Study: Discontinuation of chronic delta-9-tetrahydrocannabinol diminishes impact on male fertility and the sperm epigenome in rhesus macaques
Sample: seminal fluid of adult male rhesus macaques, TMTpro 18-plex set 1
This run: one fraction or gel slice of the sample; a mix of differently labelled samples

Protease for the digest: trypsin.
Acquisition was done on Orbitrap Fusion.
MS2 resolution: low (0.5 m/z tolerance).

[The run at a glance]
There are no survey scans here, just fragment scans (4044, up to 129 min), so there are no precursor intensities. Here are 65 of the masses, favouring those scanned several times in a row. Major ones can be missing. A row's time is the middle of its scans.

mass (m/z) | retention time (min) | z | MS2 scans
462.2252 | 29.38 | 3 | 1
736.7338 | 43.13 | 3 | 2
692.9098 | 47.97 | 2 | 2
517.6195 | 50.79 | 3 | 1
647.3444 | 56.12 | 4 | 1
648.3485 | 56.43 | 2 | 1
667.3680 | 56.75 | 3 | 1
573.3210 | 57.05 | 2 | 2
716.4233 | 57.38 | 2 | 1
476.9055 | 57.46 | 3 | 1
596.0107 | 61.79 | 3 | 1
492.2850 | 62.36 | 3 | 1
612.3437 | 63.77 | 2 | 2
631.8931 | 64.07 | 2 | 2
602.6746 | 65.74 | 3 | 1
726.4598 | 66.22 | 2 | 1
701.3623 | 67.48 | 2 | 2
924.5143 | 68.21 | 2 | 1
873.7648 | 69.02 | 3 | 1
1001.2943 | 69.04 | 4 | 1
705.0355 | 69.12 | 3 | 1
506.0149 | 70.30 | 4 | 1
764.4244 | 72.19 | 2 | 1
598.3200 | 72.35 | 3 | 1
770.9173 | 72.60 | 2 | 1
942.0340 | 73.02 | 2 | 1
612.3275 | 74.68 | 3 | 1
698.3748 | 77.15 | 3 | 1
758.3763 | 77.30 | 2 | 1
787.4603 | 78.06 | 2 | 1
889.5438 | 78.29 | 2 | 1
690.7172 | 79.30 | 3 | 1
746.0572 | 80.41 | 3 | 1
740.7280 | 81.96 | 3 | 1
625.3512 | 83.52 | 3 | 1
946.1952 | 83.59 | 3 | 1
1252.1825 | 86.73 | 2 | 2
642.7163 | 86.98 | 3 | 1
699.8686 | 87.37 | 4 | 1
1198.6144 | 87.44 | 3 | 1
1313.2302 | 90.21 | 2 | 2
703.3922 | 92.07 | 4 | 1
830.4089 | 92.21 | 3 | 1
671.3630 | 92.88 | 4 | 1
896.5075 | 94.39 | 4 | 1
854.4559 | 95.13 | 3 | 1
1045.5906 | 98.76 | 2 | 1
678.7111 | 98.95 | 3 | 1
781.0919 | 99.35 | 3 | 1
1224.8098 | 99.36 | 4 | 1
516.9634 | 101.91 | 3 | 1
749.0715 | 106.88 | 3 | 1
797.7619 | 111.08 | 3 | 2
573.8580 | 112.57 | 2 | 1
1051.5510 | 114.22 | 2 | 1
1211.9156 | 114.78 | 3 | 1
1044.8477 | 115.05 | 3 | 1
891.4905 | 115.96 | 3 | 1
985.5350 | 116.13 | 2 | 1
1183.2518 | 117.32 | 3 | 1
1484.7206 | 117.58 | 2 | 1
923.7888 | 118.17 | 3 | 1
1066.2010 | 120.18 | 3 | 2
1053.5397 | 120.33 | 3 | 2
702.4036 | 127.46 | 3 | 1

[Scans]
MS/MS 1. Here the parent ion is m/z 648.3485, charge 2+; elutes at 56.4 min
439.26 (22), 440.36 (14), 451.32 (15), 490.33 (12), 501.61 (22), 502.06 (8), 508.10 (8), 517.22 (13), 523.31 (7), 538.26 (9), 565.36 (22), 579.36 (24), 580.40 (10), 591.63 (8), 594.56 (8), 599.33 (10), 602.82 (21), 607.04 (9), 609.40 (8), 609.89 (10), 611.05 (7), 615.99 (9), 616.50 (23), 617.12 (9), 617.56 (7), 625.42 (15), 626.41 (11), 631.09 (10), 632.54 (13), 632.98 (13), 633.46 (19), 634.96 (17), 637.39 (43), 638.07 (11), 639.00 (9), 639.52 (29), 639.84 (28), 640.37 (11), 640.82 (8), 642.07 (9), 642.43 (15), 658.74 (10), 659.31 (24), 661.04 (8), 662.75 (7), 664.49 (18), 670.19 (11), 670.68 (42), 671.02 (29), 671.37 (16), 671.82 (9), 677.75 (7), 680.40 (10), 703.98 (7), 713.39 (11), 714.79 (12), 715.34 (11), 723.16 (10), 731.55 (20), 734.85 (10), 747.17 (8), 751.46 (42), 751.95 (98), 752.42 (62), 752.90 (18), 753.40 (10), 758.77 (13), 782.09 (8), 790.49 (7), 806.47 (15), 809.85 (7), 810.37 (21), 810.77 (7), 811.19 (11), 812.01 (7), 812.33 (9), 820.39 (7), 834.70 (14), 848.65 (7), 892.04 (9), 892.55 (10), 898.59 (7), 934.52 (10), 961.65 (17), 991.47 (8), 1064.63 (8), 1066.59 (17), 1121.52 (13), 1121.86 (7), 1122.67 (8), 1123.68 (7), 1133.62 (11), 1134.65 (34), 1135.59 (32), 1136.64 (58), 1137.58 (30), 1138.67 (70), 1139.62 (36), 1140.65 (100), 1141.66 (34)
Assignments: 659.31 (y5); 806.47 (y6); 934.52 (y7); 490.33 (b2); 637.39 (b3); 848.65 (b5); 961.65 (b6); 1121.52 (b7); 609.40 (a3); 820.39 (a5); 639.52 (p-H2O++)
Proposed peptide: [TMTpro]-GQFPNLC[Carbamidomethyl]R, 90%

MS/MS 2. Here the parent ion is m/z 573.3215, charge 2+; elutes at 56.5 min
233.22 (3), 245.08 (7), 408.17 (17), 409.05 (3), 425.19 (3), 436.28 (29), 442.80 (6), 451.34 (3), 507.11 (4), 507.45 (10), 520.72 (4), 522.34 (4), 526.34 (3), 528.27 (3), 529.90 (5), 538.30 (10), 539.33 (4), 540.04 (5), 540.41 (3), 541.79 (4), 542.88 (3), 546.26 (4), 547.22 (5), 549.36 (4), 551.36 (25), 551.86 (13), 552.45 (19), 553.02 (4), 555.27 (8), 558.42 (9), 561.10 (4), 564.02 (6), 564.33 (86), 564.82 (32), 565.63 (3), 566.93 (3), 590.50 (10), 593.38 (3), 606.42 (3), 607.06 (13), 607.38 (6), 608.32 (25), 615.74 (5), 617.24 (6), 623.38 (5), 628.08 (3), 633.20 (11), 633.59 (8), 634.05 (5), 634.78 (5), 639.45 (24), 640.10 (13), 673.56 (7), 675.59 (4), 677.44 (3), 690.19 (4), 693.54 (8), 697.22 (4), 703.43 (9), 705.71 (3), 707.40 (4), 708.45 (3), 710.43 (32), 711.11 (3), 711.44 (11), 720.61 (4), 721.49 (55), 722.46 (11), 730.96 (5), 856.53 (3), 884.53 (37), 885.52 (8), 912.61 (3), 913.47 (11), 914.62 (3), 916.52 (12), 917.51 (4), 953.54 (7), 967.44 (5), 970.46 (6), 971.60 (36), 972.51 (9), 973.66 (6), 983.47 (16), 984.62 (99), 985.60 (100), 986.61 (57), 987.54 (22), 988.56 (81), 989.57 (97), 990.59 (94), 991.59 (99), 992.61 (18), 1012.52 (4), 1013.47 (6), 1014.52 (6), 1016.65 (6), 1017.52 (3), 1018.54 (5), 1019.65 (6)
Assignments: 425.19 (y3); 538.30 (y4); 639.45 (y5); 710.43 (y6); 436.28 (b1); 507.45 (b2); 608.32 (b3); 721.49 (b4); 884.53 (b5); 971.60 (b6); 590.50 (b3-H2O); 703.43 (b4-H2O); 953.54 (b6-H2O); 856.53 (a5); 408.17 (y3-NH3 or a1); 564.33 (p-H2O++); 539.33 (y4 13C); 722.46 (b4 13C); 885.52 (b5 13C); 972.51 (b6 13C)
Proposed peptide: [TMTpro]-MATLYSR, 99%

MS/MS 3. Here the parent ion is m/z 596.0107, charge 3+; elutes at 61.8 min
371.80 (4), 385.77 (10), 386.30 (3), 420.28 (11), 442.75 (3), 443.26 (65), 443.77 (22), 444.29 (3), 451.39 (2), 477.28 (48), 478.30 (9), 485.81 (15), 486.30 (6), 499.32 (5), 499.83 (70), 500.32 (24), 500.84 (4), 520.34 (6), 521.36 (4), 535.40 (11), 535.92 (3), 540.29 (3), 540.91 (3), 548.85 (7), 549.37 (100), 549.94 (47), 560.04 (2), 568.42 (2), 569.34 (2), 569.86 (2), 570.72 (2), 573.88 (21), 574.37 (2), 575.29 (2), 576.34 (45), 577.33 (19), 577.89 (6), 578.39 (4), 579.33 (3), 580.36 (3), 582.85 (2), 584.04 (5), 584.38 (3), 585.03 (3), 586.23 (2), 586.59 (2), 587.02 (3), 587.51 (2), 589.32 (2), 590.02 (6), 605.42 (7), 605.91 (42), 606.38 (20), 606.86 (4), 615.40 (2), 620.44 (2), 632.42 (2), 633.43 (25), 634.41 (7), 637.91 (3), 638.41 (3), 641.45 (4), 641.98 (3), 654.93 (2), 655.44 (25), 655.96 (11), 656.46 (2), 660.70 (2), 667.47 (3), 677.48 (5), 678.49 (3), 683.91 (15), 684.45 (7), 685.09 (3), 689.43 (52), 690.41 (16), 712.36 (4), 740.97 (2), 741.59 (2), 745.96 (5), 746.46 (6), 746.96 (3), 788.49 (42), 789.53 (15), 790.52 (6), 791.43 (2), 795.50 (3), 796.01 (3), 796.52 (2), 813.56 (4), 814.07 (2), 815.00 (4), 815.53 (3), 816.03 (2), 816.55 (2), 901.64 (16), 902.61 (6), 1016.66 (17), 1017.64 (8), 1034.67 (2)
Assignments: 420.28 (y4); 477.28 (y5); 576.34 (y6); 689.43 (y7); 788.49 (y8); 901.64 (y9); 1016.66 (y10); 520.34 (b2); 633.43 (b3); 443.26 (b5++); 499.83 (b6++); 549.37 (b7++); 605.91 (b8++); 655.44 (b9++); 683.91 (b10++); 605.42 (a3); 385.77 (b4++ or y8-H2O++); 478.30 (y5 13C); 634.41 (b3 13C); 690.41 (y7 13C); 789.53 (y8 13C); 902.61 (y9 13C); 1017.64 (y10 13C)
Proposed peptide: [TMTpro]-SQIHDIVLVGGSTR, 99%

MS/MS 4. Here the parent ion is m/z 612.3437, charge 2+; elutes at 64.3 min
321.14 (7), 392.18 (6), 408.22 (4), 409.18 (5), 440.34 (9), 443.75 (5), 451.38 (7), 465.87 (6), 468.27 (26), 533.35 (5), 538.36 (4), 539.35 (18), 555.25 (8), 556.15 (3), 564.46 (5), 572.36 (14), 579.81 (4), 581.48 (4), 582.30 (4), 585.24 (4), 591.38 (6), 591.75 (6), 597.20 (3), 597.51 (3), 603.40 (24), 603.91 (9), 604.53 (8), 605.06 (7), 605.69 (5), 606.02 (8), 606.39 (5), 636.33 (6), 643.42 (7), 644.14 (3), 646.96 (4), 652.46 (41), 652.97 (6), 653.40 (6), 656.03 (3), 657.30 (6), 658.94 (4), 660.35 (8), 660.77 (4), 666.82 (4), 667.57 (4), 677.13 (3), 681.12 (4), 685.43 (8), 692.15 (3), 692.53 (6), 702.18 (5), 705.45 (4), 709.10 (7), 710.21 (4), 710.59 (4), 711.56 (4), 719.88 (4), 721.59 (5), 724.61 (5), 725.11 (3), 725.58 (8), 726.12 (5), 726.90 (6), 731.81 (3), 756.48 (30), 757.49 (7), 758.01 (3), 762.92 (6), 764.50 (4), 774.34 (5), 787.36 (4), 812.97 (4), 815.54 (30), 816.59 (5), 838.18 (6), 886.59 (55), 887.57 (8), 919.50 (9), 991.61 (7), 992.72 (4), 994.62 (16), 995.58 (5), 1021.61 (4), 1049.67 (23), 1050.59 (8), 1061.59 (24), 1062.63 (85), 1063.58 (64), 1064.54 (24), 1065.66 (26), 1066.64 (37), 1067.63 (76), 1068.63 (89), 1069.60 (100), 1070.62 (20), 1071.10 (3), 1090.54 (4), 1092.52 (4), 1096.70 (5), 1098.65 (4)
Assignments: 572.36 (y4); 685.43 (y5); 756.48 (y6); 468.27 (b1); 539.35 (b2); 652.46 (b3); 815.54 (b4); 886.59 (b5); 1049.67 (b6); 440.34 (a1); 603.40 (p-H2O++); 757.49 (y6 13C); 816.59 (b4 13C); 887.57 (b5 13C); 1050.59 (b6 13C)
Proposed peptide: [TMTpro]-YAIYAYR, 99%

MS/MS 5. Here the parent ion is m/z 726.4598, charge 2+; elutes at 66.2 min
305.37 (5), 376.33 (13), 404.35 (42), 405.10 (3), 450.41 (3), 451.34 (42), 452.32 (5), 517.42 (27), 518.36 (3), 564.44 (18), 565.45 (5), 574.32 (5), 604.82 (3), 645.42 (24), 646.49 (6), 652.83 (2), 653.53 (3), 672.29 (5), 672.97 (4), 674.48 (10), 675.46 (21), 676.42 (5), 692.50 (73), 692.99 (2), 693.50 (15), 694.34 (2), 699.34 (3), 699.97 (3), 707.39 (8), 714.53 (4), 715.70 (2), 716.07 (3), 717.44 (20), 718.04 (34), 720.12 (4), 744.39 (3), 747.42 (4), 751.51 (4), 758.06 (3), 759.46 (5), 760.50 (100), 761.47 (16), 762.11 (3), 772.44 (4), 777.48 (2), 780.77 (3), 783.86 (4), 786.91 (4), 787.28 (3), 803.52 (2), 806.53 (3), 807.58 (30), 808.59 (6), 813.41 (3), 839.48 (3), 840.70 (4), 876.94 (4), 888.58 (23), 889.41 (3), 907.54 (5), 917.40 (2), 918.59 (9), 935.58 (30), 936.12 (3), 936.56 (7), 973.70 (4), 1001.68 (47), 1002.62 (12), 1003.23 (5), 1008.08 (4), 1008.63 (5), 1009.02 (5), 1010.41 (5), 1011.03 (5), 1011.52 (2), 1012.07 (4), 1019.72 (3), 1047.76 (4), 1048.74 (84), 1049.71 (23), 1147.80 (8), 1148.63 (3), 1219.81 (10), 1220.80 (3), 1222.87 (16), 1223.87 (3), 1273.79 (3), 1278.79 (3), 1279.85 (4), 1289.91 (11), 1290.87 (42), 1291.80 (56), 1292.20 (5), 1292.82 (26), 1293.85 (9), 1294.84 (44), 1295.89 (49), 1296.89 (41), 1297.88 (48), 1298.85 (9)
Assignments: 451.34 (y1); 564.44 (y2); 692.50 (y3); 807.58 (y4); 935.58 (y5); 1048.74 (y6); 404.35 (b1); 517.42 (b2); 645.42 (b3); 760.50 (b4); 888.58 (b5); 1001.68 (b6); 674.48 (y3-H2O); 675.46 (y3-NH3); 918.59 (y5-NH3); 376.33 (a1); 717.44 (p-H2O++); 452.32 (y1 13C); 518.36 (b2 13C); 565.45 (y2 13C); 646.49 (b3 13C); 676.42 (y3-NH3 13C); 761.47 (b4 13C); 808.59 (y4 13C); 889.41 (b5 13C); 1002.62 (b6 13C); 1049.71 (y6 13C)
Proposed peptide: [TMTpro]-VLQDQLK[TMTpro], 99%

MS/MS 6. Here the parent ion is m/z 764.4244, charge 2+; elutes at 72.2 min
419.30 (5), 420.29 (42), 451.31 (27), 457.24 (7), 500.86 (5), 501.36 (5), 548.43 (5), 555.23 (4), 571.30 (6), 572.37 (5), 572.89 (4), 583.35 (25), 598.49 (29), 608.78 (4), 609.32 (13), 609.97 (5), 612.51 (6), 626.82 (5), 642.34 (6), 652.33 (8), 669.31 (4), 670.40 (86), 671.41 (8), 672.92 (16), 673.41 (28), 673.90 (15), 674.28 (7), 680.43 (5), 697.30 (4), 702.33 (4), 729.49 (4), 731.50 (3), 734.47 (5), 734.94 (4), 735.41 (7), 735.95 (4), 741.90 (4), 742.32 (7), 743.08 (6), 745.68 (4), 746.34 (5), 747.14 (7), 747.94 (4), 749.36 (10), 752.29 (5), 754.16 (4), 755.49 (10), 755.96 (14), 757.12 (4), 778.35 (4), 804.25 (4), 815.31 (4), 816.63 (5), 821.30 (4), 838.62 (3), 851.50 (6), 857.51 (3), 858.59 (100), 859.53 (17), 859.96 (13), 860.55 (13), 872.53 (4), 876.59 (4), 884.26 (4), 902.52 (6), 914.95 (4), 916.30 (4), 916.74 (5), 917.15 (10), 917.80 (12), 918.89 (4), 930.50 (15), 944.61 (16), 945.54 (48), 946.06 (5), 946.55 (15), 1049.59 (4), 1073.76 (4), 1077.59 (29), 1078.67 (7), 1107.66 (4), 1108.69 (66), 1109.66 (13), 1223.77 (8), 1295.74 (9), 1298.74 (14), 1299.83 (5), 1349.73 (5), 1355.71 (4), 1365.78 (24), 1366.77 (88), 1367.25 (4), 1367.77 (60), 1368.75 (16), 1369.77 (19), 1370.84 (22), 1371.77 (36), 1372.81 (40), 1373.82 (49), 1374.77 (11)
Assignments: 451.31 (y1); 598.49 (y2); 858.59 (y4); 945.54 (y5); 1108.69 (y6); 420.29 (b1); 583.35 (b2); 670.40 (b3); 930.50 (b5); 1077.59 (b6); 652.33 (b3-H2O); 749.36 (b4-H2O); 642.34 (a3); 902.52 (a5); 1049.59 (a6); 755.49 (p-H2O++); 671.41 (b3 13C); 859.53 (y4 13C); 1078.67 (b6 13C); 1109.66 (y6 13C)
Proposed peptide: [TMTpro]-DYSPYFK[TMTpro], 95%

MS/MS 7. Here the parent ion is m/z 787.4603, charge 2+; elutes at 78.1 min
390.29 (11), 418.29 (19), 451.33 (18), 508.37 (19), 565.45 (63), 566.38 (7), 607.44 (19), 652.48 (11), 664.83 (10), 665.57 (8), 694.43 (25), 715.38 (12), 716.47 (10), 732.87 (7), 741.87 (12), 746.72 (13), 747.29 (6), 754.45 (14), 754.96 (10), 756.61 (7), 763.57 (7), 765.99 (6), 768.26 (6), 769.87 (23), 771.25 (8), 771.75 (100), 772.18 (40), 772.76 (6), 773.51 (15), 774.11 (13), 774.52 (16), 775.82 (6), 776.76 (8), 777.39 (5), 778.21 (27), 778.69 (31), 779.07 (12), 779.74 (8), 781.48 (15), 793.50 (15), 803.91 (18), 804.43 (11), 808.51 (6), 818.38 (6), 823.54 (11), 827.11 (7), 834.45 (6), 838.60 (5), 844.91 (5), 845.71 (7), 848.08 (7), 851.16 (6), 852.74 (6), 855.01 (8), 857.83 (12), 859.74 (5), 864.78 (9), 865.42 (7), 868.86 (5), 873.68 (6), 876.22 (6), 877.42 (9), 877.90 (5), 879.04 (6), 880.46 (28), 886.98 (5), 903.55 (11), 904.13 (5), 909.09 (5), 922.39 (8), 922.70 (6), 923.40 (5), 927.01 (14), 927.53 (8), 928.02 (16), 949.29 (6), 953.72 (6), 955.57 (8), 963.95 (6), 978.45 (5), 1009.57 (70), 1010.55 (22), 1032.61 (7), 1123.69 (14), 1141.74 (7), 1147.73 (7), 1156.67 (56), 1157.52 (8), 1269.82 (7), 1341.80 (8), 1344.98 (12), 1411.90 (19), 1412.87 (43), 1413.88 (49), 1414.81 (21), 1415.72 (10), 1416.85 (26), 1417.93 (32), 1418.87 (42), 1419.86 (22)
Assignments: 451.33 (y1); 694.43 (y3); 793.50 (y4); 1009.57 (y6); 1156.67 (y7); 418.29 (b1); 652.48 (b3); 781.48 (b4); 880.46 (b5); 1123.69 (b7); 763.57 (b4-H2O); 390.29 (a1); 565.45 (y2 or b2); 778.69 (p-H2O++); 1010.55 (y6 13C); 1157.52 (y7 13C)
Proposed peptide: [TMTpro]-LFSEVENK[TMTpro], 99%

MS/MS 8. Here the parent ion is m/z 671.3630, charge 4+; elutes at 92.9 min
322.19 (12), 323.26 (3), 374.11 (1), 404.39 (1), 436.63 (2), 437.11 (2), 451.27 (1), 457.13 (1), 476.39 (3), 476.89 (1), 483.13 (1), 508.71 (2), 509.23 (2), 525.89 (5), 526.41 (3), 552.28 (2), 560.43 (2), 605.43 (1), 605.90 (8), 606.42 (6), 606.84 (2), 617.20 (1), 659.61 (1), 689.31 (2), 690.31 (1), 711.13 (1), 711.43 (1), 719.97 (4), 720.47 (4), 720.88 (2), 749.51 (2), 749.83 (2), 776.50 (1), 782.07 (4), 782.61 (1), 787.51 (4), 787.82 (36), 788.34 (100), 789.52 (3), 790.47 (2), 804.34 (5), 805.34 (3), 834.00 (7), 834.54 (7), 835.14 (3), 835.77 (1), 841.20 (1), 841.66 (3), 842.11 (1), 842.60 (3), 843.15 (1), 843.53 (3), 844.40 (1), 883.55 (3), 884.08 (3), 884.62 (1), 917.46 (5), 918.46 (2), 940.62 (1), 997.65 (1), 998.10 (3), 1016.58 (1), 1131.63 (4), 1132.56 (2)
Assignments: 322.19 (y2); 437.11 (y3); 689.31 (y5); 804.34 (y6); 917.46 (y7); 508.71 (y8++); 1131.63 (y9); 476.39 (b3++); 525.89 (b4++); 605.90 (b5++); 719.97 (b7++); 834.00 (b9++); 883.55 (b10++); 787.82 (b15+++); 690.31 (y5 13C); 805.34 (y6 13C); 918.46 (y7 13C); 1132.56 (y9 13C)
Proposed peptide: [TMTpro]-K[TMTpro]TIVC[Carbamidomethyl]PMIDVIDHDDFR, 99%

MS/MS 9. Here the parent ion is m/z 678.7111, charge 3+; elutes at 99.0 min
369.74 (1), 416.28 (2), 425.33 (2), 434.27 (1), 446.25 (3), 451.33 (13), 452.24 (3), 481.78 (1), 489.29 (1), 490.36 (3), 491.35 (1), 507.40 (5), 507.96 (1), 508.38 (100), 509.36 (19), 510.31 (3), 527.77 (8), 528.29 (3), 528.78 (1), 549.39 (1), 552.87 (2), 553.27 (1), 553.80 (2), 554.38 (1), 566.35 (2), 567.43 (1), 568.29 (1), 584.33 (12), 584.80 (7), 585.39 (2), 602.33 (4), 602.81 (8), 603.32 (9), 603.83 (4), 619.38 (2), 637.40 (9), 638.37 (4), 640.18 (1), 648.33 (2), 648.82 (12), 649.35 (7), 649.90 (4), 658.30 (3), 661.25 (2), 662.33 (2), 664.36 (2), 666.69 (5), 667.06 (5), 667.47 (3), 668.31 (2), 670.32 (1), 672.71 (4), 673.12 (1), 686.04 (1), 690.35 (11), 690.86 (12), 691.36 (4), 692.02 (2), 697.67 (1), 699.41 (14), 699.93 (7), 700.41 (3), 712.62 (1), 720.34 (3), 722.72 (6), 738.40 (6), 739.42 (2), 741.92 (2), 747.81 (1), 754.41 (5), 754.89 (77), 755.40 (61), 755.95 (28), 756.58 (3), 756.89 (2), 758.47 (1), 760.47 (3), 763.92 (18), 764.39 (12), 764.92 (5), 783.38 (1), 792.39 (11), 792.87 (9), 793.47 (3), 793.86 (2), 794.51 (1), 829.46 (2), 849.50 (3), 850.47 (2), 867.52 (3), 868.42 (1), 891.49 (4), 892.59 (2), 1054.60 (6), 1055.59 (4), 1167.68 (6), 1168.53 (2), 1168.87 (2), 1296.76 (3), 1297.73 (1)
Assignments: 451.33 (y1); 508.38 (y2); 637.40 (y3); 738.40 (y4); 867.52 (y5); 760.47 (b4); 891.49 (b5); 1054.60 (b6); 527.77 (b6++); 1167.68 (b7); 584.33 (b7++); 1296.76 (b8); 648.82 (b8++); 699.41 (b9++); 763.92 (b10++); 792.39 (b11++); 490.36 (y2-H2O); 849.50 (y5-H2O); 690.35 (b9-H2O++); 754.89 (b10-H2O++); 452.24 (y1 13C); 509.36 (y2 13C); 638.37 (y3 13C); 739.42 (y4 13C); 850.47 (y5-H2O 13C); 868.42 (y5 13C); 892.59 (b5 13C); 1055.59 (b6 13C); 1168.53 (b7 13C); 1297.73 (b8 13C)
Proposed peptide: [TMTpro]-DLLNMYIETEGK[TMTpro], 99%

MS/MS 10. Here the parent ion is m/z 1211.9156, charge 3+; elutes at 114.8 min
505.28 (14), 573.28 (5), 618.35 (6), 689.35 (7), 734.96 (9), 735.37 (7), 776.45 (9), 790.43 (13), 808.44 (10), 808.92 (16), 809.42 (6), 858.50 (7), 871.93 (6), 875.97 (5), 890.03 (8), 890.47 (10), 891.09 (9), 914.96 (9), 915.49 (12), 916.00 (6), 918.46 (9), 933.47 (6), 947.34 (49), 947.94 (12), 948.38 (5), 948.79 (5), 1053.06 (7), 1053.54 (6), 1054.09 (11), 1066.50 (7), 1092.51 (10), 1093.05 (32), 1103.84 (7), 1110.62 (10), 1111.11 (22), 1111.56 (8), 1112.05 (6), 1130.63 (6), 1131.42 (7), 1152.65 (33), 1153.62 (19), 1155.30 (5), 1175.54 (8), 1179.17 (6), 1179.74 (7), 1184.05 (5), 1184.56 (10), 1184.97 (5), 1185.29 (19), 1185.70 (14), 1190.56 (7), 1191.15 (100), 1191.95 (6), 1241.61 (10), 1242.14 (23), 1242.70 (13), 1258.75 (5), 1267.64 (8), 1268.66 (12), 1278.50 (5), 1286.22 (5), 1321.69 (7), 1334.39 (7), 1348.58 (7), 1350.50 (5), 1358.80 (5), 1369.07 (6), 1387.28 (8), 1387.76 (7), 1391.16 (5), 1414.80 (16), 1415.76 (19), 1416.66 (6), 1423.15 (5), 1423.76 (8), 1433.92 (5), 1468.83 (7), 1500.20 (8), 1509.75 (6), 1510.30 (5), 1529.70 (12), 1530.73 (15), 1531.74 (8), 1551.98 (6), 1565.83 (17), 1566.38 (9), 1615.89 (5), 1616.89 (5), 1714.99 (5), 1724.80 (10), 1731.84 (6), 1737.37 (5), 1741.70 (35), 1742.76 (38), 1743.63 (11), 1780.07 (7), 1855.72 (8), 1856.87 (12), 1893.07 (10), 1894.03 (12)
Assignments: 505.28 (y4); 618.35 (y5); 689.35 (y6); 790.43 (y7); 918.46 (y8); 1152.65 (y10); 1267.64 (y11); 1414.80 (y12); 1529.70 (y13); 1741.70 (y15); 1855.72 (y16); 1415.76 (y23++); 933.47 (b5); 1321.69 (b8); 1468.83 (b9); 734.96 (b9++); 1615.89 (b10); 808.92 (b10++); 890.03 (b11++); 1893.07 (b12); 947.34 (b12++); 1053.06 (b14++); 1110.62 (b15++); 1184.56 (b16++); 1241.61 (b17++); 1358.80 (b19++); 1724.80 (y15-NH3); 1268.66 (y21-H2O++); 915.49 (b5-H2O); 1500.20 (b22-NH3++ or b22-H2O++); 1153.62 (y10 13C); 1616.89 (b10 13C); 1742.76 (y15 13C); 1894.03 (b12 13C)
Proposed peptide: [TMTpro]-RFPVEM[Oxidation]QIFFYNPDDFDSFQTAISENR, 99%

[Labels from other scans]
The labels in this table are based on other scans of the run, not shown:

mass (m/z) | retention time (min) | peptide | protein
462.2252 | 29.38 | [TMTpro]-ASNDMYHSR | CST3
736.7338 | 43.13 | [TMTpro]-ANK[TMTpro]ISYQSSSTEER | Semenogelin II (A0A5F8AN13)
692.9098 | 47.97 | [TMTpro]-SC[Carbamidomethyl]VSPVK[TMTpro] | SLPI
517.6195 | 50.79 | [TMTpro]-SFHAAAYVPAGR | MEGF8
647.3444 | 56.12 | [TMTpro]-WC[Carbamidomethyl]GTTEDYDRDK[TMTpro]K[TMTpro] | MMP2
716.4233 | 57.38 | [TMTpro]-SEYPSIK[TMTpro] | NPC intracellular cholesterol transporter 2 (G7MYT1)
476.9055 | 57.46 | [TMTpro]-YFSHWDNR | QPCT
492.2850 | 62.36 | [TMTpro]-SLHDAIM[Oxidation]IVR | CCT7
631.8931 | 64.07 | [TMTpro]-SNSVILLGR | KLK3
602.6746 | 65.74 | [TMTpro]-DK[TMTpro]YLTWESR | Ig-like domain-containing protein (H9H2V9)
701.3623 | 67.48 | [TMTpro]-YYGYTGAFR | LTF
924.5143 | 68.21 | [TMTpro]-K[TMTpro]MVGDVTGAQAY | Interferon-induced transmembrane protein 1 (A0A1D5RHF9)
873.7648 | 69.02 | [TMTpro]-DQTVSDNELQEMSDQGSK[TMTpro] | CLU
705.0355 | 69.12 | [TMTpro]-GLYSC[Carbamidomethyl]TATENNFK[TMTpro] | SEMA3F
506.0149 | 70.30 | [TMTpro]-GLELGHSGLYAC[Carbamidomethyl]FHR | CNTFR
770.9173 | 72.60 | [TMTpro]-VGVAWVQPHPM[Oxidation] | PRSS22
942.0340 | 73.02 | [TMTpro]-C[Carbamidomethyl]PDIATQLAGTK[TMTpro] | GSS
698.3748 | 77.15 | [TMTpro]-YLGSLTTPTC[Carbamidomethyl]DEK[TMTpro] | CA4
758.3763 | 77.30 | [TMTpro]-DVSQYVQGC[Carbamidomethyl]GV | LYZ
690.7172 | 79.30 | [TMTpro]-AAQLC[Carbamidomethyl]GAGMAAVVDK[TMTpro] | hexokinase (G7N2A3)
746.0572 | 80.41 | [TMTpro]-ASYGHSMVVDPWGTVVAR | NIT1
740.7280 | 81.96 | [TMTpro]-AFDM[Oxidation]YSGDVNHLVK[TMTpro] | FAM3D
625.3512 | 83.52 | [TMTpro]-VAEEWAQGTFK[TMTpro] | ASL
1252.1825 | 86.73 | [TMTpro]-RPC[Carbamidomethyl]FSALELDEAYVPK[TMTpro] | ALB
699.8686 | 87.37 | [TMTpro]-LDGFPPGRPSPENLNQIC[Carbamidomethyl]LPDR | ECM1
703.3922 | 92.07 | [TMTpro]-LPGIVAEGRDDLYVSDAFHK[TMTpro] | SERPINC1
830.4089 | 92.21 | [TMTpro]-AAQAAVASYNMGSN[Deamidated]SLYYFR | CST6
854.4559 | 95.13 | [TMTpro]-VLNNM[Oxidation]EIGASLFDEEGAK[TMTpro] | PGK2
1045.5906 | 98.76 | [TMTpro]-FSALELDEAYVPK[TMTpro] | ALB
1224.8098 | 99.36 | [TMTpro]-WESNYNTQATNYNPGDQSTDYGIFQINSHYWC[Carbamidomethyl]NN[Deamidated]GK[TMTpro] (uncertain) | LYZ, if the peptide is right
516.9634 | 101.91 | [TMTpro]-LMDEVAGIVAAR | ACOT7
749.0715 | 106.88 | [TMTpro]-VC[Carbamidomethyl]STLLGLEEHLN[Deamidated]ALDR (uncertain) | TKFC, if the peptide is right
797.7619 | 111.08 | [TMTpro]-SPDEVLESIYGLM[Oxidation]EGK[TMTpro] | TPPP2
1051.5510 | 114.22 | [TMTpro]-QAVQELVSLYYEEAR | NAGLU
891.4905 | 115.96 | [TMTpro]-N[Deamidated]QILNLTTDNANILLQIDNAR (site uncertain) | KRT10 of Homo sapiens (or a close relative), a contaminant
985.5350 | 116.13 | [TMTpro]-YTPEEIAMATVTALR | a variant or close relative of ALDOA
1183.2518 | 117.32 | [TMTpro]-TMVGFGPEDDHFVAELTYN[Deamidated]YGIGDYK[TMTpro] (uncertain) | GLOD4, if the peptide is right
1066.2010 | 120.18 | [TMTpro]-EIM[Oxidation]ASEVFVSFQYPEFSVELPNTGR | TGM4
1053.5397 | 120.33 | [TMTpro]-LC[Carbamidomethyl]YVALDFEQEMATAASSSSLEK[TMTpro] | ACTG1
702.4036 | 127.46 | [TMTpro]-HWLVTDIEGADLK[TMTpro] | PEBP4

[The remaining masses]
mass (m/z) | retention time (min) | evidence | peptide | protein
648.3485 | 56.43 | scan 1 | [TMTpro]-GQFPNLC[Carbamidomethyl]R | LTF
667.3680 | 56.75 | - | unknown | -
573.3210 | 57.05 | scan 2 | [TMTpro]-MATLYSR | PTGDS
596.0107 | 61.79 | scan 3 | [TMTpro]-SQIHDIVLVGGSTR | HSPA8
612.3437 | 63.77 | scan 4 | [TMTpro]-YAIYAYR | ZPBP
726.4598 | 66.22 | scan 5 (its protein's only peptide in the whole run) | [TMTpro]-VLQDQLK[TMTpro] | GOLM1 (rests on one peptide)
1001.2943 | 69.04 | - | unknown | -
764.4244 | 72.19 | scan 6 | [TMTpro]-DYSPYFK[TMTpro] | KRT16 (or a close relative)
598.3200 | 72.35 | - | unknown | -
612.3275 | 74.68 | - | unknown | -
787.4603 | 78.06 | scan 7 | [TMTpro]-LFSEVENK[TMTpro] | IDE
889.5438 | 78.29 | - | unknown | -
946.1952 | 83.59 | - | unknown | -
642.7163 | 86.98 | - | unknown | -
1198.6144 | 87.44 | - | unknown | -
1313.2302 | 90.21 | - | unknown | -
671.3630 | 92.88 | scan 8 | [TMTpro]-K[TMTpro]TIVC[Carbamidomethyl]PMIDVIDHDDFR | GALNT10
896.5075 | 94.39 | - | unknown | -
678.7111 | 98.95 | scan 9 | [TMTpro]-DLLNMYIETEGK[TMTpro] | HSPH1
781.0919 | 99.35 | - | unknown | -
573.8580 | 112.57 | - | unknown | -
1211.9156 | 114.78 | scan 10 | [TMTpro]-RFPVEM[Oxidation]QIFFYNPDDFDSFQTAISENR | PTPRG
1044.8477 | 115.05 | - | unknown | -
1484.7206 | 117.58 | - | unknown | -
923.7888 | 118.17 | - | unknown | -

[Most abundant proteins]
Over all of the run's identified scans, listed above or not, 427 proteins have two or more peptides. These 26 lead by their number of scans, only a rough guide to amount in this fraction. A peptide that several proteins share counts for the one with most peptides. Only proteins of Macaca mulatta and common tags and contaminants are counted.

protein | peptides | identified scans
Albumin (ALB, Q28522) | 49 | 99
Protein-glutamine gamma-glutamyltransferase 4 (TGM4, A0A5F8AHV0) | 42 | 92
Semenogelin II (A0A5F8AN13) | 55 | 91
Serpin family A member 5 (SERPINA5, A0A5F8AF89) | 17 | 63
Lactotransferrin (LTF, F7BYZ5) | 26 | 54
Prostaglandin-H2 D-isomerase (PTGDS, F7EEW0) | 10 | 53
Alpha-1-antitrypsin (SERPINA1, F6U0C8) | 7 | 47
acid phosphatase (ACP3, F7FVP6) | 8 | 38
NPC intracellular cholesterol transporter 2 (EGK_18376, G7MYT1) | 11 | 33
WAP four-disulfide core domain protein 5 (SLPI, A0A5F7ZQ54) | 11 | 33
Prostate-specific antigen (KLK3, P33619) | 13 | 31
Semenogelin-2 (SEMG2, Q95196) | 25 | 30
Extracellular matrix protein 1 (ECM1, A0A5K1UPK1) | 16 | 29
Lipocalin 2 (LCN2, H9H4D4) | 20 | 28
Cystatin-C (CST3, O19092) | 9 | 28
FAM3 metabolism regulating signaling molecule D (FAM3D, A0A5F7ZB60) | 5 | 26
Serotransferrin (TF, F7DHR8) | 13 | 22
Phosphoglycerate kinase (PGK2, F7H0D2) | 7 | 22
Keratin, type II cytoskeletal 1 (KRT1, P04264, Homo sapiens), a common contaminant | 12 | 20
Lysozyme C (LYZ, P30201) | 10 | 20
Clusterin (CLU, A0A5F7ZJ02) | 9 | 19
Cystatin E/M (CST6, A0A5F8AIP9) | 5 | 19
phosphopyruvate hydratase (ENO1, A0A5F8A477) | 8 | 18
Actin, cytoplasmic 1 (ACTG1, F6TII3) | 7 | 18
Serpin domain-containing protein (EGK_18506, A0A5K1UMZ5) | 13 | 17
Cation-independent mannose-6-phosphate receptor (IGF2R, F6RDI1) | 15 | 16

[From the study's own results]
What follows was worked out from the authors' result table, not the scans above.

**Proteins in the liquid fraction of rhesus macaque seminal fluid before THC exposure [1-328 of 1644]**

Semen was collected by electro-ejaculation from sexually mature male rhesus macaques before they began a months-long regimen of daily THC edibles. After liquefaction, the liquid seminal fluid was separated from the solid coagulum and analysed without sperm. These are the baseline samples against which later dosing and recovery time points are compared.

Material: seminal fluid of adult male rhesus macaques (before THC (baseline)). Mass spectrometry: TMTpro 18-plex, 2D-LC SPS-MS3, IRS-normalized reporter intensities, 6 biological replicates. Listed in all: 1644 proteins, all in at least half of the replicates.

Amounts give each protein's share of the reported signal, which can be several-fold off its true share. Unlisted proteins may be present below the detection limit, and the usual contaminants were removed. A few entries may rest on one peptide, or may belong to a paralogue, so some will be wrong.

ALB (Albumin): 21%; TGM4 (TGc domain-containing protein): 11%; SERPINA5 (Serpin family A member 5): 7.8%; A0A5F8AN13 (Semenogelin II): 6.1%; NPC2 (Epididymal secretory protein E1): 4.2%; SLPI (Uncharacterized protein): 3.4%; LCN2 (Lipocalin 2): 2.4%; ACP3 (Acid phosphatase 3): 1.8%; MSMB (Beta-microseminoprotein): 1.6%; SEMG2 (Semenogelin-2): 1.4%; PTGDS (Glutathione-independent PGD synthase): 1.4%; LOC700936 (Glutathione hydrolase): 1.3%; LYZ (Lysozyme C): 1.2%; KLK3 (Prostate-specific antigen): 1%; ECM1 (Extracellular matrix protein 1): 1%; CST3 (Cystatin-C): 0.99%; LTF (Lactotransferrin): 0.86%; GPX5 (Glutathione peroxidase): 0.76%; SERPINA3 (Serpin family A member 3): 0.63%; CES5A (Carboxylic ester hydrolase): 0.59%; CLU (Clusterin): 0.57%; A0A5F8AD54 (Ig-like domain-containing protein): 0.56%; SERPINA1 (Serpin family A member 1): 0.51%; H9H2V9 (Ig-like domain-containing protein): 0.47%; PGK2 (Phosphoglycerate kinase): 0.44%; HEXB (Beta-hexosaminidase): 0.43%; SPAG11B (Uncharacterized protein): 0.42%; SERPING1 (Serpin family G member 1): 0.4%; SERPINA2 (SERPIN domain-containing protein): 0.37%.
F7HL06 (Ig-like domain-containing protein): 0.37%; APCS (Pentaxin): 0.35%; TF (Beta-1 metal-binding globulin): 0.33%; GC (Gc-globulin): 0.31%; PATE4 (Uncharacterized protein): 0.3%; ELSPBP1 (Epididymal sperm binding protein 1): 0.29%; GPI (Glucose-6-phosphate isomerase): 0.29%; HPX (Hemopexin): 0.29%; C3 (Complement C3): 0.28%; PIGR (Polymeric immunoglobulin receptor): 0.27%; LPO (Lactoperoxidase): 0.26%; QPCT (Glutaminyl-peptide cyclotransferase): 0.25%; CST6 (Cystatin domain-containing protein): 0.24%; F6QQP0 (Ig-like domain-containing protein): 0.24%; CA4 (Carbonic anhydrase): 0.22%; CRISP1 (Cysteine-rich secretory protein 1): 0.22%; CTSB (Cathepsin B): 0.21%; ADAM7 (ADAM metallopeptidase domain 7): 0.21%; LOC715292 (VWFA domain-containing protein): 0.2%; PGAM2 (Phosphoglycerate mutase): 0.2%; GAA (Glucosidase alpha, acid): 0.18%; SERPINF2 (Serpin family F member 2): 0.18%; QSOX1 (Sulfhydryl oxidase): 0.17%; CFH (Uncharacterized protein): 0.17%; LCP1 (Lymphocyte cytosolic protein 1): 0.17%; SIAE (Sialic acid acetylesterase): 0.16%; EDDM3B (Epididymal protein 3B): 0.16%; ACE (Angiotensin-converting enzyme): 0.15%; RNASET2 (Ribonuclease T2): 0.15%.
ENO1 (2-phospho-D-glycerate hydro-lyase): 0.15%; CD177 (CD177 molecule): 0.15%; FAM3D (ILEI domain-containing protein): 0.14%; LGMN (Asparaginyl endopeptidase): 0.14%; WFDC2 (WAP four-disulfide core domain 2): 0.14%; PPIB (Peptidyl-prolyl cis-trans isomerase): 0.13%; C7 (Complement C7): 0.13%; SERPINF1 (Serpin family F member 1): 0.13%; DPP4 (Dipeptidyl peptidase 4): 0.13%; AKR1B1 (Aldo_ket_red domain-containing protein): 0.13%; IGF2R (Insulin like growth factor 2 receptor): 0.13%; HSPA1L (Heat shock protein family A (Hsp70) member 1 like): 0.13%; SORD (L-iditol 2-dehydrogenase): 0.13%; BPIFB1 (BPI1 domain-containing protein): 0.13%; PSAP (Prosaposin): 0.13%; CTSC (Cathepsin C): 0.12%; ANPEP (Aminopeptidase): 0.12%; PEBP4 (Phosphatidylethanolamine binding protein 4): 0.12%; GGH (Folate gamma-glutamyl hydrolase): 0.12%; THBS1 (Thrombospondin 1): 0.12%; PGK1 (Phosphoglycerate kinase): 0.12%; LOC709274 (Peptidase S1 domain-containing protein): 0.11%; LGALS3BP (Galectin 3 binding protein): 0.11%; HK1 (Hexokinase): 0.11%; BSPH1 (Binder of sperm protein homolog 1): 0.11%; F7DKI0 (Ig-like domain-containing protein): 0.11%; C9 (Complement component C9): 0.11%; GM2A (GM2 ganglioside activator): 0.1%; SPAM1 (Hyaluronidase): 0.1%.
C2 (C3/C5 convertase): 0.098%; AZGP1 (Alpha-2-glycoprotein 1, zinc-binding): 0.096%; ENPP3 (Ectonucleotide pyrophosphatase/phosphodiesterase 3): 0.096%; LAP3 (Cysteinylglycine-S-conjugate dipeptidase): 0.095%; SPINT4 (Serine peptidase inhibitor, Kunitz type 4): 0.093%; ALDOA (Fructose-bisphosphate aldolase): 0.093%; LDHB (L-lactate dehydrogenase): 0.091%; AGA (Aspartylglucosaminidase): 0.09%; ACTB (Uncharacterized protein): 0.089%; FOLR1 (Folate receptor alpha): 0.088%; GLIPR1L1 (GLIPR1 like 1): 0.087%; CRISP3 (ShKT domain-containing protein): 0.087%; APOH (Apolipoprotein H): 0.086%; MMP2 (72 kDa gelatinase): 0.086%; IGKC (Immunoglobulin kappa constant): 0.085%; EFNA1 (Ephrin A1): 0.083%; GAPDH (Glyceraldehyde-3-phosphate dehydrogenase): 0.082%; SERPINC1 (Antithrombin-III): 0.082%; MDH1 (Malate dehydrogenase): 0.082%; CCT8 (CCT-theta): 0.081%; CLSTN1 (Calsyntenin 1): 0.081%; GRN (Granulin precursor): 0.078%; LDHC (L-lactate dehydrogenase): 0.078%; PPIC (Peptidyl-prolyl cis-trans isomerase): 0.076%; CALR (Calreticulin): 0.076%; BASP1 (Brain acid soluble protein 1): 0.074%; CAND1 (Cullin associated and neddylation dissociated 1): 0.074%; GSTM3 (Glutathione transferase): 0.074%; MFGE8 (Uncharacterized protein): 0.073%.
RAK2 (Inactive ribonuclease-like protein 9): 0.073%; MANBA (Beta-mannosidase): 0.072%; SOD1 (Superoxide dismutase [Cu-Zn]): 0.072%; C14H11orf91 (CD59 glycoprotein): 0.072%; SCPEP1 (Carboxypeptidase): 0.071%; PARK7 (Maillard deglycase): 0.071%; MAN2B2 (Alpha-mannosidase): 0.071%; MME (Atriopeptidase): 0.07%; HSPA5 (78 kDa glucose-regulated protein): 0.069%; CTSH (Cathepsin H): 0.069%; EZR (Ezrin): 0.069%; CFI (Uncharacterized protein): 0.069%; AFM (Afamin): 0.069%; CCT5 (CCT-epsilon): 0.068%; FUCA1 (Alpha-L-fucosidase I): 0.067%; NME2 (Nucleoside diphosphate kinase): 0.067%; DEFB1 (Beta-defensin 1): 0.067%; LOC717432 (Ig-like domain-containing protein): 0.065%; AHCY (Adenosylhomocysteinase): 0.065%; TPPP2 (Tubulin polymerization promoting protein family member 2): 0.064%; FHL1 (Four and a half LIM domains 1): 0.064%; ATRN (Attractin): 0.064%; IGHM (Immunoglobulin heavy constant mu): 0.064%; DPEP3 (Dipeptidase): 0.062%; CCT2 (CCT-beta): 0.062%; IDH1 (Isocitrate dehydrogenase): 0.061%; HEXA (Beta-hexosaminidase): 0.061%; RNASE4 (Ribonuclease A family member 4): 0.061%; AOC1 (Amine oxidase): 0.06%.
HSP90AA1 (HATPase_c domain-containing protein): 0.059%; UGP2 (UTP--glucose-1-phosphate uridylyltransferase): 0.059%; PLBD2 (Phospholipase B-like): 0.059%; ACR (Acrosin): 0.058%; PFKP (ATP-dependent 6-phosphofructokinase): 0.057%; ALPL (Alkaline phosphatase): 0.057%; IFITM10 (Peptidase A1 domain-containing protein): 0.057%; PLA1A (Phospholipase A1 member A): 0.057%; GSN (Actin-depolymerizing factor): 0.055%; PGD (6-phosphogluconate dehydrogenase, decarboxylating): 0.054%; CD44 (CD44 antigen): 0.054%; TPI1 (Triosephosphate isomerase): 0.054%; F7GMK4 (Ig-like domain-containing protein): 0.053%; GOLM1 (Golgi membrane protein 1): 0.053%; BTD (Biotinidase): 0.053%; BGN (Biglycan): 0.052%; PRDX1 (Peroxiredoxin-1): 0.052%; IL1R2 (Interleukin 1 receptor type 2): 0.052%; GOT1 (Aspartate aminotransferase): 0.052%; TCP1 (CCT-alpha): 0.051%; NPEPPS (Aminopeptidase): 0.051%; CTSZ (Cathepsin X): 0.05%; CCT7 (T-complex protein 1 subunit eta): 0.05%; C1RL (Complement C1r subcomponent-like protein): 0.05%; GALM (Aldose 1-epimerase): 0.049%; PRDX6 (Peroxiredoxin-6): 0.049%; CP (Ceruloplasmin): 0.049%; DEFB128 (Beta-defensin): 0.049%; COTL1 (Coactosin-like protein): 0.048%.
ZPBP (Uncharacterized protein): 0.047%; WDR83OS (Alpha-mannosidase): 0.046%; IL4I1 (Amine oxidase): 0.046%; PRKAR2A (Protein kinase cAMP-dependent type II regulatory subunit alpha): 0.046%; SOD3 (Superoxide dismutase): 0.046%; GLB1L3 (Beta-galactosidase): 0.046%; A0A1D5RHF9 (Interferon-induced transmembrane protein 1): 0.046%; CTBS (Chitobiase): 0.046%; LOC709999 (Uncharacterized protein): 0.045%; HSPA8 (Heat shock cognate 71 kDa protein isoform 1): 0.045%; SPACA5 (Lysozyme E): 0.045%; PRSS22 (Peptidase S1 domain-containing protein): 0.045%; NAGLU (Uncharacterized protein): 0.044%; JCHAIN (Uncharacterized protein): 0.044%; IGFBP3 (Insulin-like growth factor-binding protein 3): 0.044%; A1BG (Alpha-1-B glycoprotein): 0.043%; APOA1 (Apolipoprotein A-I): 0.043%; CTSL (Cathepsin L): 0.043%; PATE2 (Uncharacterized protein): 0.043%; SGSH (N-sulfoglucosamine sulfohydrolase): 0.043%; CCT3 (T-complex protein 1 subunit gamma): 0.042%; GLG1 (Golgi apparatus protein 1): 0.042%; CA6 (Carbonic anhydrase): 0.042%; GALNT10 (Polypeptide N-acetylgalactosaminyltransferase): 0.042%; DEFB129 (Uncharacterized protein): 0.041%; HRG (Histidine rich glycoprotein): 0.039%; PPIA (Peptidyl-prolyl cis-trans isomerase A): 0.039%; HSPA4L (Uncharacterized protein): 0.039%; VNN1 (Vanin 1): 0.038%.
PM20D1 (Peptidase M20 domain containing 1): 0.038%; TTR (Transthyretin): 0.038%; LRP2 (LDL receptor related protein 2): 0.038%; ALDH1A1 (Aldehyde dehydrogenase 1 family member A1): 0.038%; CD55 (Uncharacterized protein): 0.038%; CANT1 (Calcium activated nucleotidase 1): 0.037%; YWHAZ (14-3-3 protein zeta/delta): 0.037%; SORT1 (Sortilin 1): 0.037%; AKR1B10 (Aldo_ket_red domain-containing protein): 0.037%; ORM1 (Alpha-1-acid glycoprotein): 0.037%; GPC4 (Glypican-4): 0.037%; UBC (Uncharacterized protein): 0.037%; APOE (Apolipoprotein E): 0.036%; APP (Amyloid-beta A4 protein): 0.036%; TKFC (Bifunctional ATP-dependent dihydroxyacetone kinase/FAD-AMP lyase (cyclizing)): 0.036%; BSG (Uncharacterized protein): 0.036%; ADGRG2 (Adhesion G protein-coupled receptor G2): 0.036%; EGFR (Epidermal growth factor receptor): 0.036%; BPIFB2 (BPI2 domain-containing protein): 0.036%; ADH5 (S-(hydroxymethyl)glutathione dehydrogenase): 0.035%; ATOX1 (Copper transport protein ATOX1): 0.035%; PTPA (Serine/threonine-protein phosphatase 2A activator): 0.035%; FUCA2 (Alpha-L-fucosidase): 0.035%; CUL3 (Cullin-3): 0.035%; SPINK2 (Kazal-like domain-containing protein): 0.034%; PGM1 (Phosphoglucomutase 1): 0.034%; ENPP5 (Ectonucleotide pyrophosphatase/phosphodiesterase family member 5): 0.034%; CPVL (Carboxypeptidase): 0.033%; PLTP (Phospholipid transfer protein): 0.033%.
ACRBP (Acrosin-binding protein): 0.033%; DPP7 (Uncharacterized protein): 0.033%; AHSG (Alpha-2-HS-glycoprotein): 0.032%; TCN2 (Transcobalamin 2): 0.032%; PROM2 (Uncharacterized protein): 0.032%; CCT4 (T-complex protein 1 subunit delta): 0.031%; FBP1 (Fructose-bisphosphatase): 0.031%; MGAT2 (Alpha-1,6-mannosyl-glycoprotein 2-beta-N-acetylglucosaminyltransferase): 0.031%; PLG (Plasminogen): 0.031%; ASRGL1 (Asparaginase-like protein 1): 0.03%; DAG1 (Dystroglycan): 0.03%; GALNT6 (Polypeptide N-acetylgalactosaminyltransferase): 0.03%; CNDP1 (Carnosine dipeptidase 1): 0.03%; PLS3 (Plastin 3): 0.03%; ITM2B (Integral membrane protein 2): 0.029%; GDI2 (Rab GDP dissociation inhibitor): 0.029%; CPE (Carboxypeptidase E): 0.029%; WFDC8 (Uncharacterized protein): 0.029%; HPRT1 (Hypoxanthine phosphoribosyltransferase): 0.029%; ACLY (ATP-citrate synthase): 0.029%; SEMA3C (Semaphorin-3C): 0.029%; ADAM2 (Disintegrin and metalloproteinase domain-containing protein 2): 0.029%; TIMP1 (Metalloproteinase inhibitor 1): 0.029%; PGP (Uncharacterized protein): 0.028%; PEBP1 (Uncharacterized protein): 0.028%; PSMA1 (Proteasome 20S subunit alpha 1): 0.028%; B4GALT1 (Beta-1,4-galactosyltransferase 1): 0.028%; CA2 (Carbonic anhydrase): 0.028%; ACSBG2 (Acyl-CoA synthetase bubblegum family member 2): 0.027%.
GLOD4 (Glyoxalase domain-containing protein 4): 0.027%; CFL1 (Cofilin, non-muscle isoform): 0.027%; LDHA (L-lactate dehydrogenase): 0.027%; GNS (N-acetylglucosamine-6-sulfatase): 0.027%; PSMB5 (Proteasome subunit beta): 0.027%; UBA1 (Ubiquitin-activating enzyme E1): 0.027%; PSMA6 (Proteasome subunit alpha type): 0.027%; SPINT3 (Serine peptidase inhibitor, Kunitz type 3): 0.026%; NAGA (Alpha-galactosidase): 0.026%; PITPNA (Phosphatidylinositol transfer protein alpha): 0.026%; GSTP1 (Glutathione S-transferase P): 0.025%; RAK1 (Inactive ribonuclease-like protein 9): 0.025%; SERPINA4 (SERPIN domain-containing protein): 0.024%; SELENBP1 (Selenium-binding protein 1): 0.024%; MAN2C1 (Alpha-mannosidase): 0.024%; DNASE2 (Deoxyribonuclease II): 0.024%; BLMH (Bleomycin hydrolase): 0.024%; SLC3A2 (4F2 cell-surface antigen heavy chain isoform c): 0.024%; F7GIC0 (VWFD domain-containing protein): 0.024%; ANXA5 (Annexin): 0.024%; TACSTD1 (Epithelial cell adhesion molecule): 0.024%; CREG1 (Uncharacterized protein): 0.023%; PRKACA (cAMP-dependent protein kinase): 0.023%; IL1RAP (Interleukin-1 receptor accessory protein): 0.023%; ANXA2 (Annexin): 0.023%; NUCB2 (Nucleobindin-2): 0.023%; CDH1 (Cadherin-1): 0.023%; ASAH1 (Ceramidase): 0.023%; SLC44A4 (Choline transporter-like protein): 0.023%.
CPD (Carboxypeptidase D): 0.023%; FABP5 (Epidermal-type fatty acid-binding protein): 0.022%; PDIA3 (Protein disulfide-isomerase): 0.022%; ACO1 (Citrate hydro-lyase): 0.022%; ACRV1 (Acrosomal vesicle protein 1): 0.022%; LOC721200 (Uncharacterized protein): 0.022%; PTPRG (Protein-tyrosine-phosphatase): 0.022%; CRISPLD2 (Cysteine rich secretory protein LCCL domain containing 2): 0.022%; CLEC3B (Tetranectin): 0.022%; LTA4H (Leukotriene A(4) hydrolase): 0.022%; GSTM5 (Glutathione transferase): 0.022%; PRDX2 (Peroxiredoxin-2): 0.022%; HSP90B1 (Endoplasmin): 0.022%; PSMA4 (Proteasome subunit alpha type): 0.022%; VNN2 (Vanin 2): 0.021%; SPACA3 (Sperm acrosome membrane-associated protein 3): 0.021%; IGFBP5 (Insulin-like growth factor-binding protein 5): 0.02%; AK1 (Nucleoside-diphosphate kinase): 0.02%; EDDM13 (Uncharacterized protein): 0.02%; P4HB (Protein disulfide-isomerase): 0.02%; TPP2 (Tripeptidyl-peptidase 2): 0.02%; PATE3 (Uncharacterized protein): 0.02%; EFNB1 (EPH-related receptor tyrosine kinase ligand 2): 0.02%; PLOD1 (Procollagen-lysine 5-dioxygenase): 0.02%; LOC715795 (MFS domain-containing protein): 0.02%; PGAM1 (Phosphoglycerate mutase): 0.02%; TKT (Transketolase): 0.02%; PSMA3 (Proteasome subunit alpha type): 0.019%; FABP3 (Fatty acid-binding protein, heart): 0.019%.
EXTL2 (Exostosin like glycosyltransferase 2): 0.019%; PRCP (Prolylcarboxypeptidase): 0.019%; BBOX1 (Gamma-butyrobetaine hydroxylase): 0.019%; PLBD1 (Phospholipase B-like): 0.019%; A0A5F8A2S3 (Uncharacterized protein): 0.019%; IMPA1 (Inositol-1-monophosphatase): 0.019%; DEFB118 (Defensin beta 118): 0.019%; IGFBP7 (Insulin like growth factor binding protein 7): 0.019%; IDS (Iduronate 2-sulfatase isoform a): 0.018%.

Secretions of the main parts of the male tract are represented. Transglutaminase 4, acid phosphatase 3, beta-microseminoprotein and prostate-specific antigen come from the prostate, and semenogelins from the seminal vesicles. Epididymal proteins such as NPC2, GPX5, CRISP1 and ELSPBP1 are also present, alongside plasma-derived albumin, transferrin and hemopexin, and serpins. Values are each protein's share of the total signal, not absolute amounts.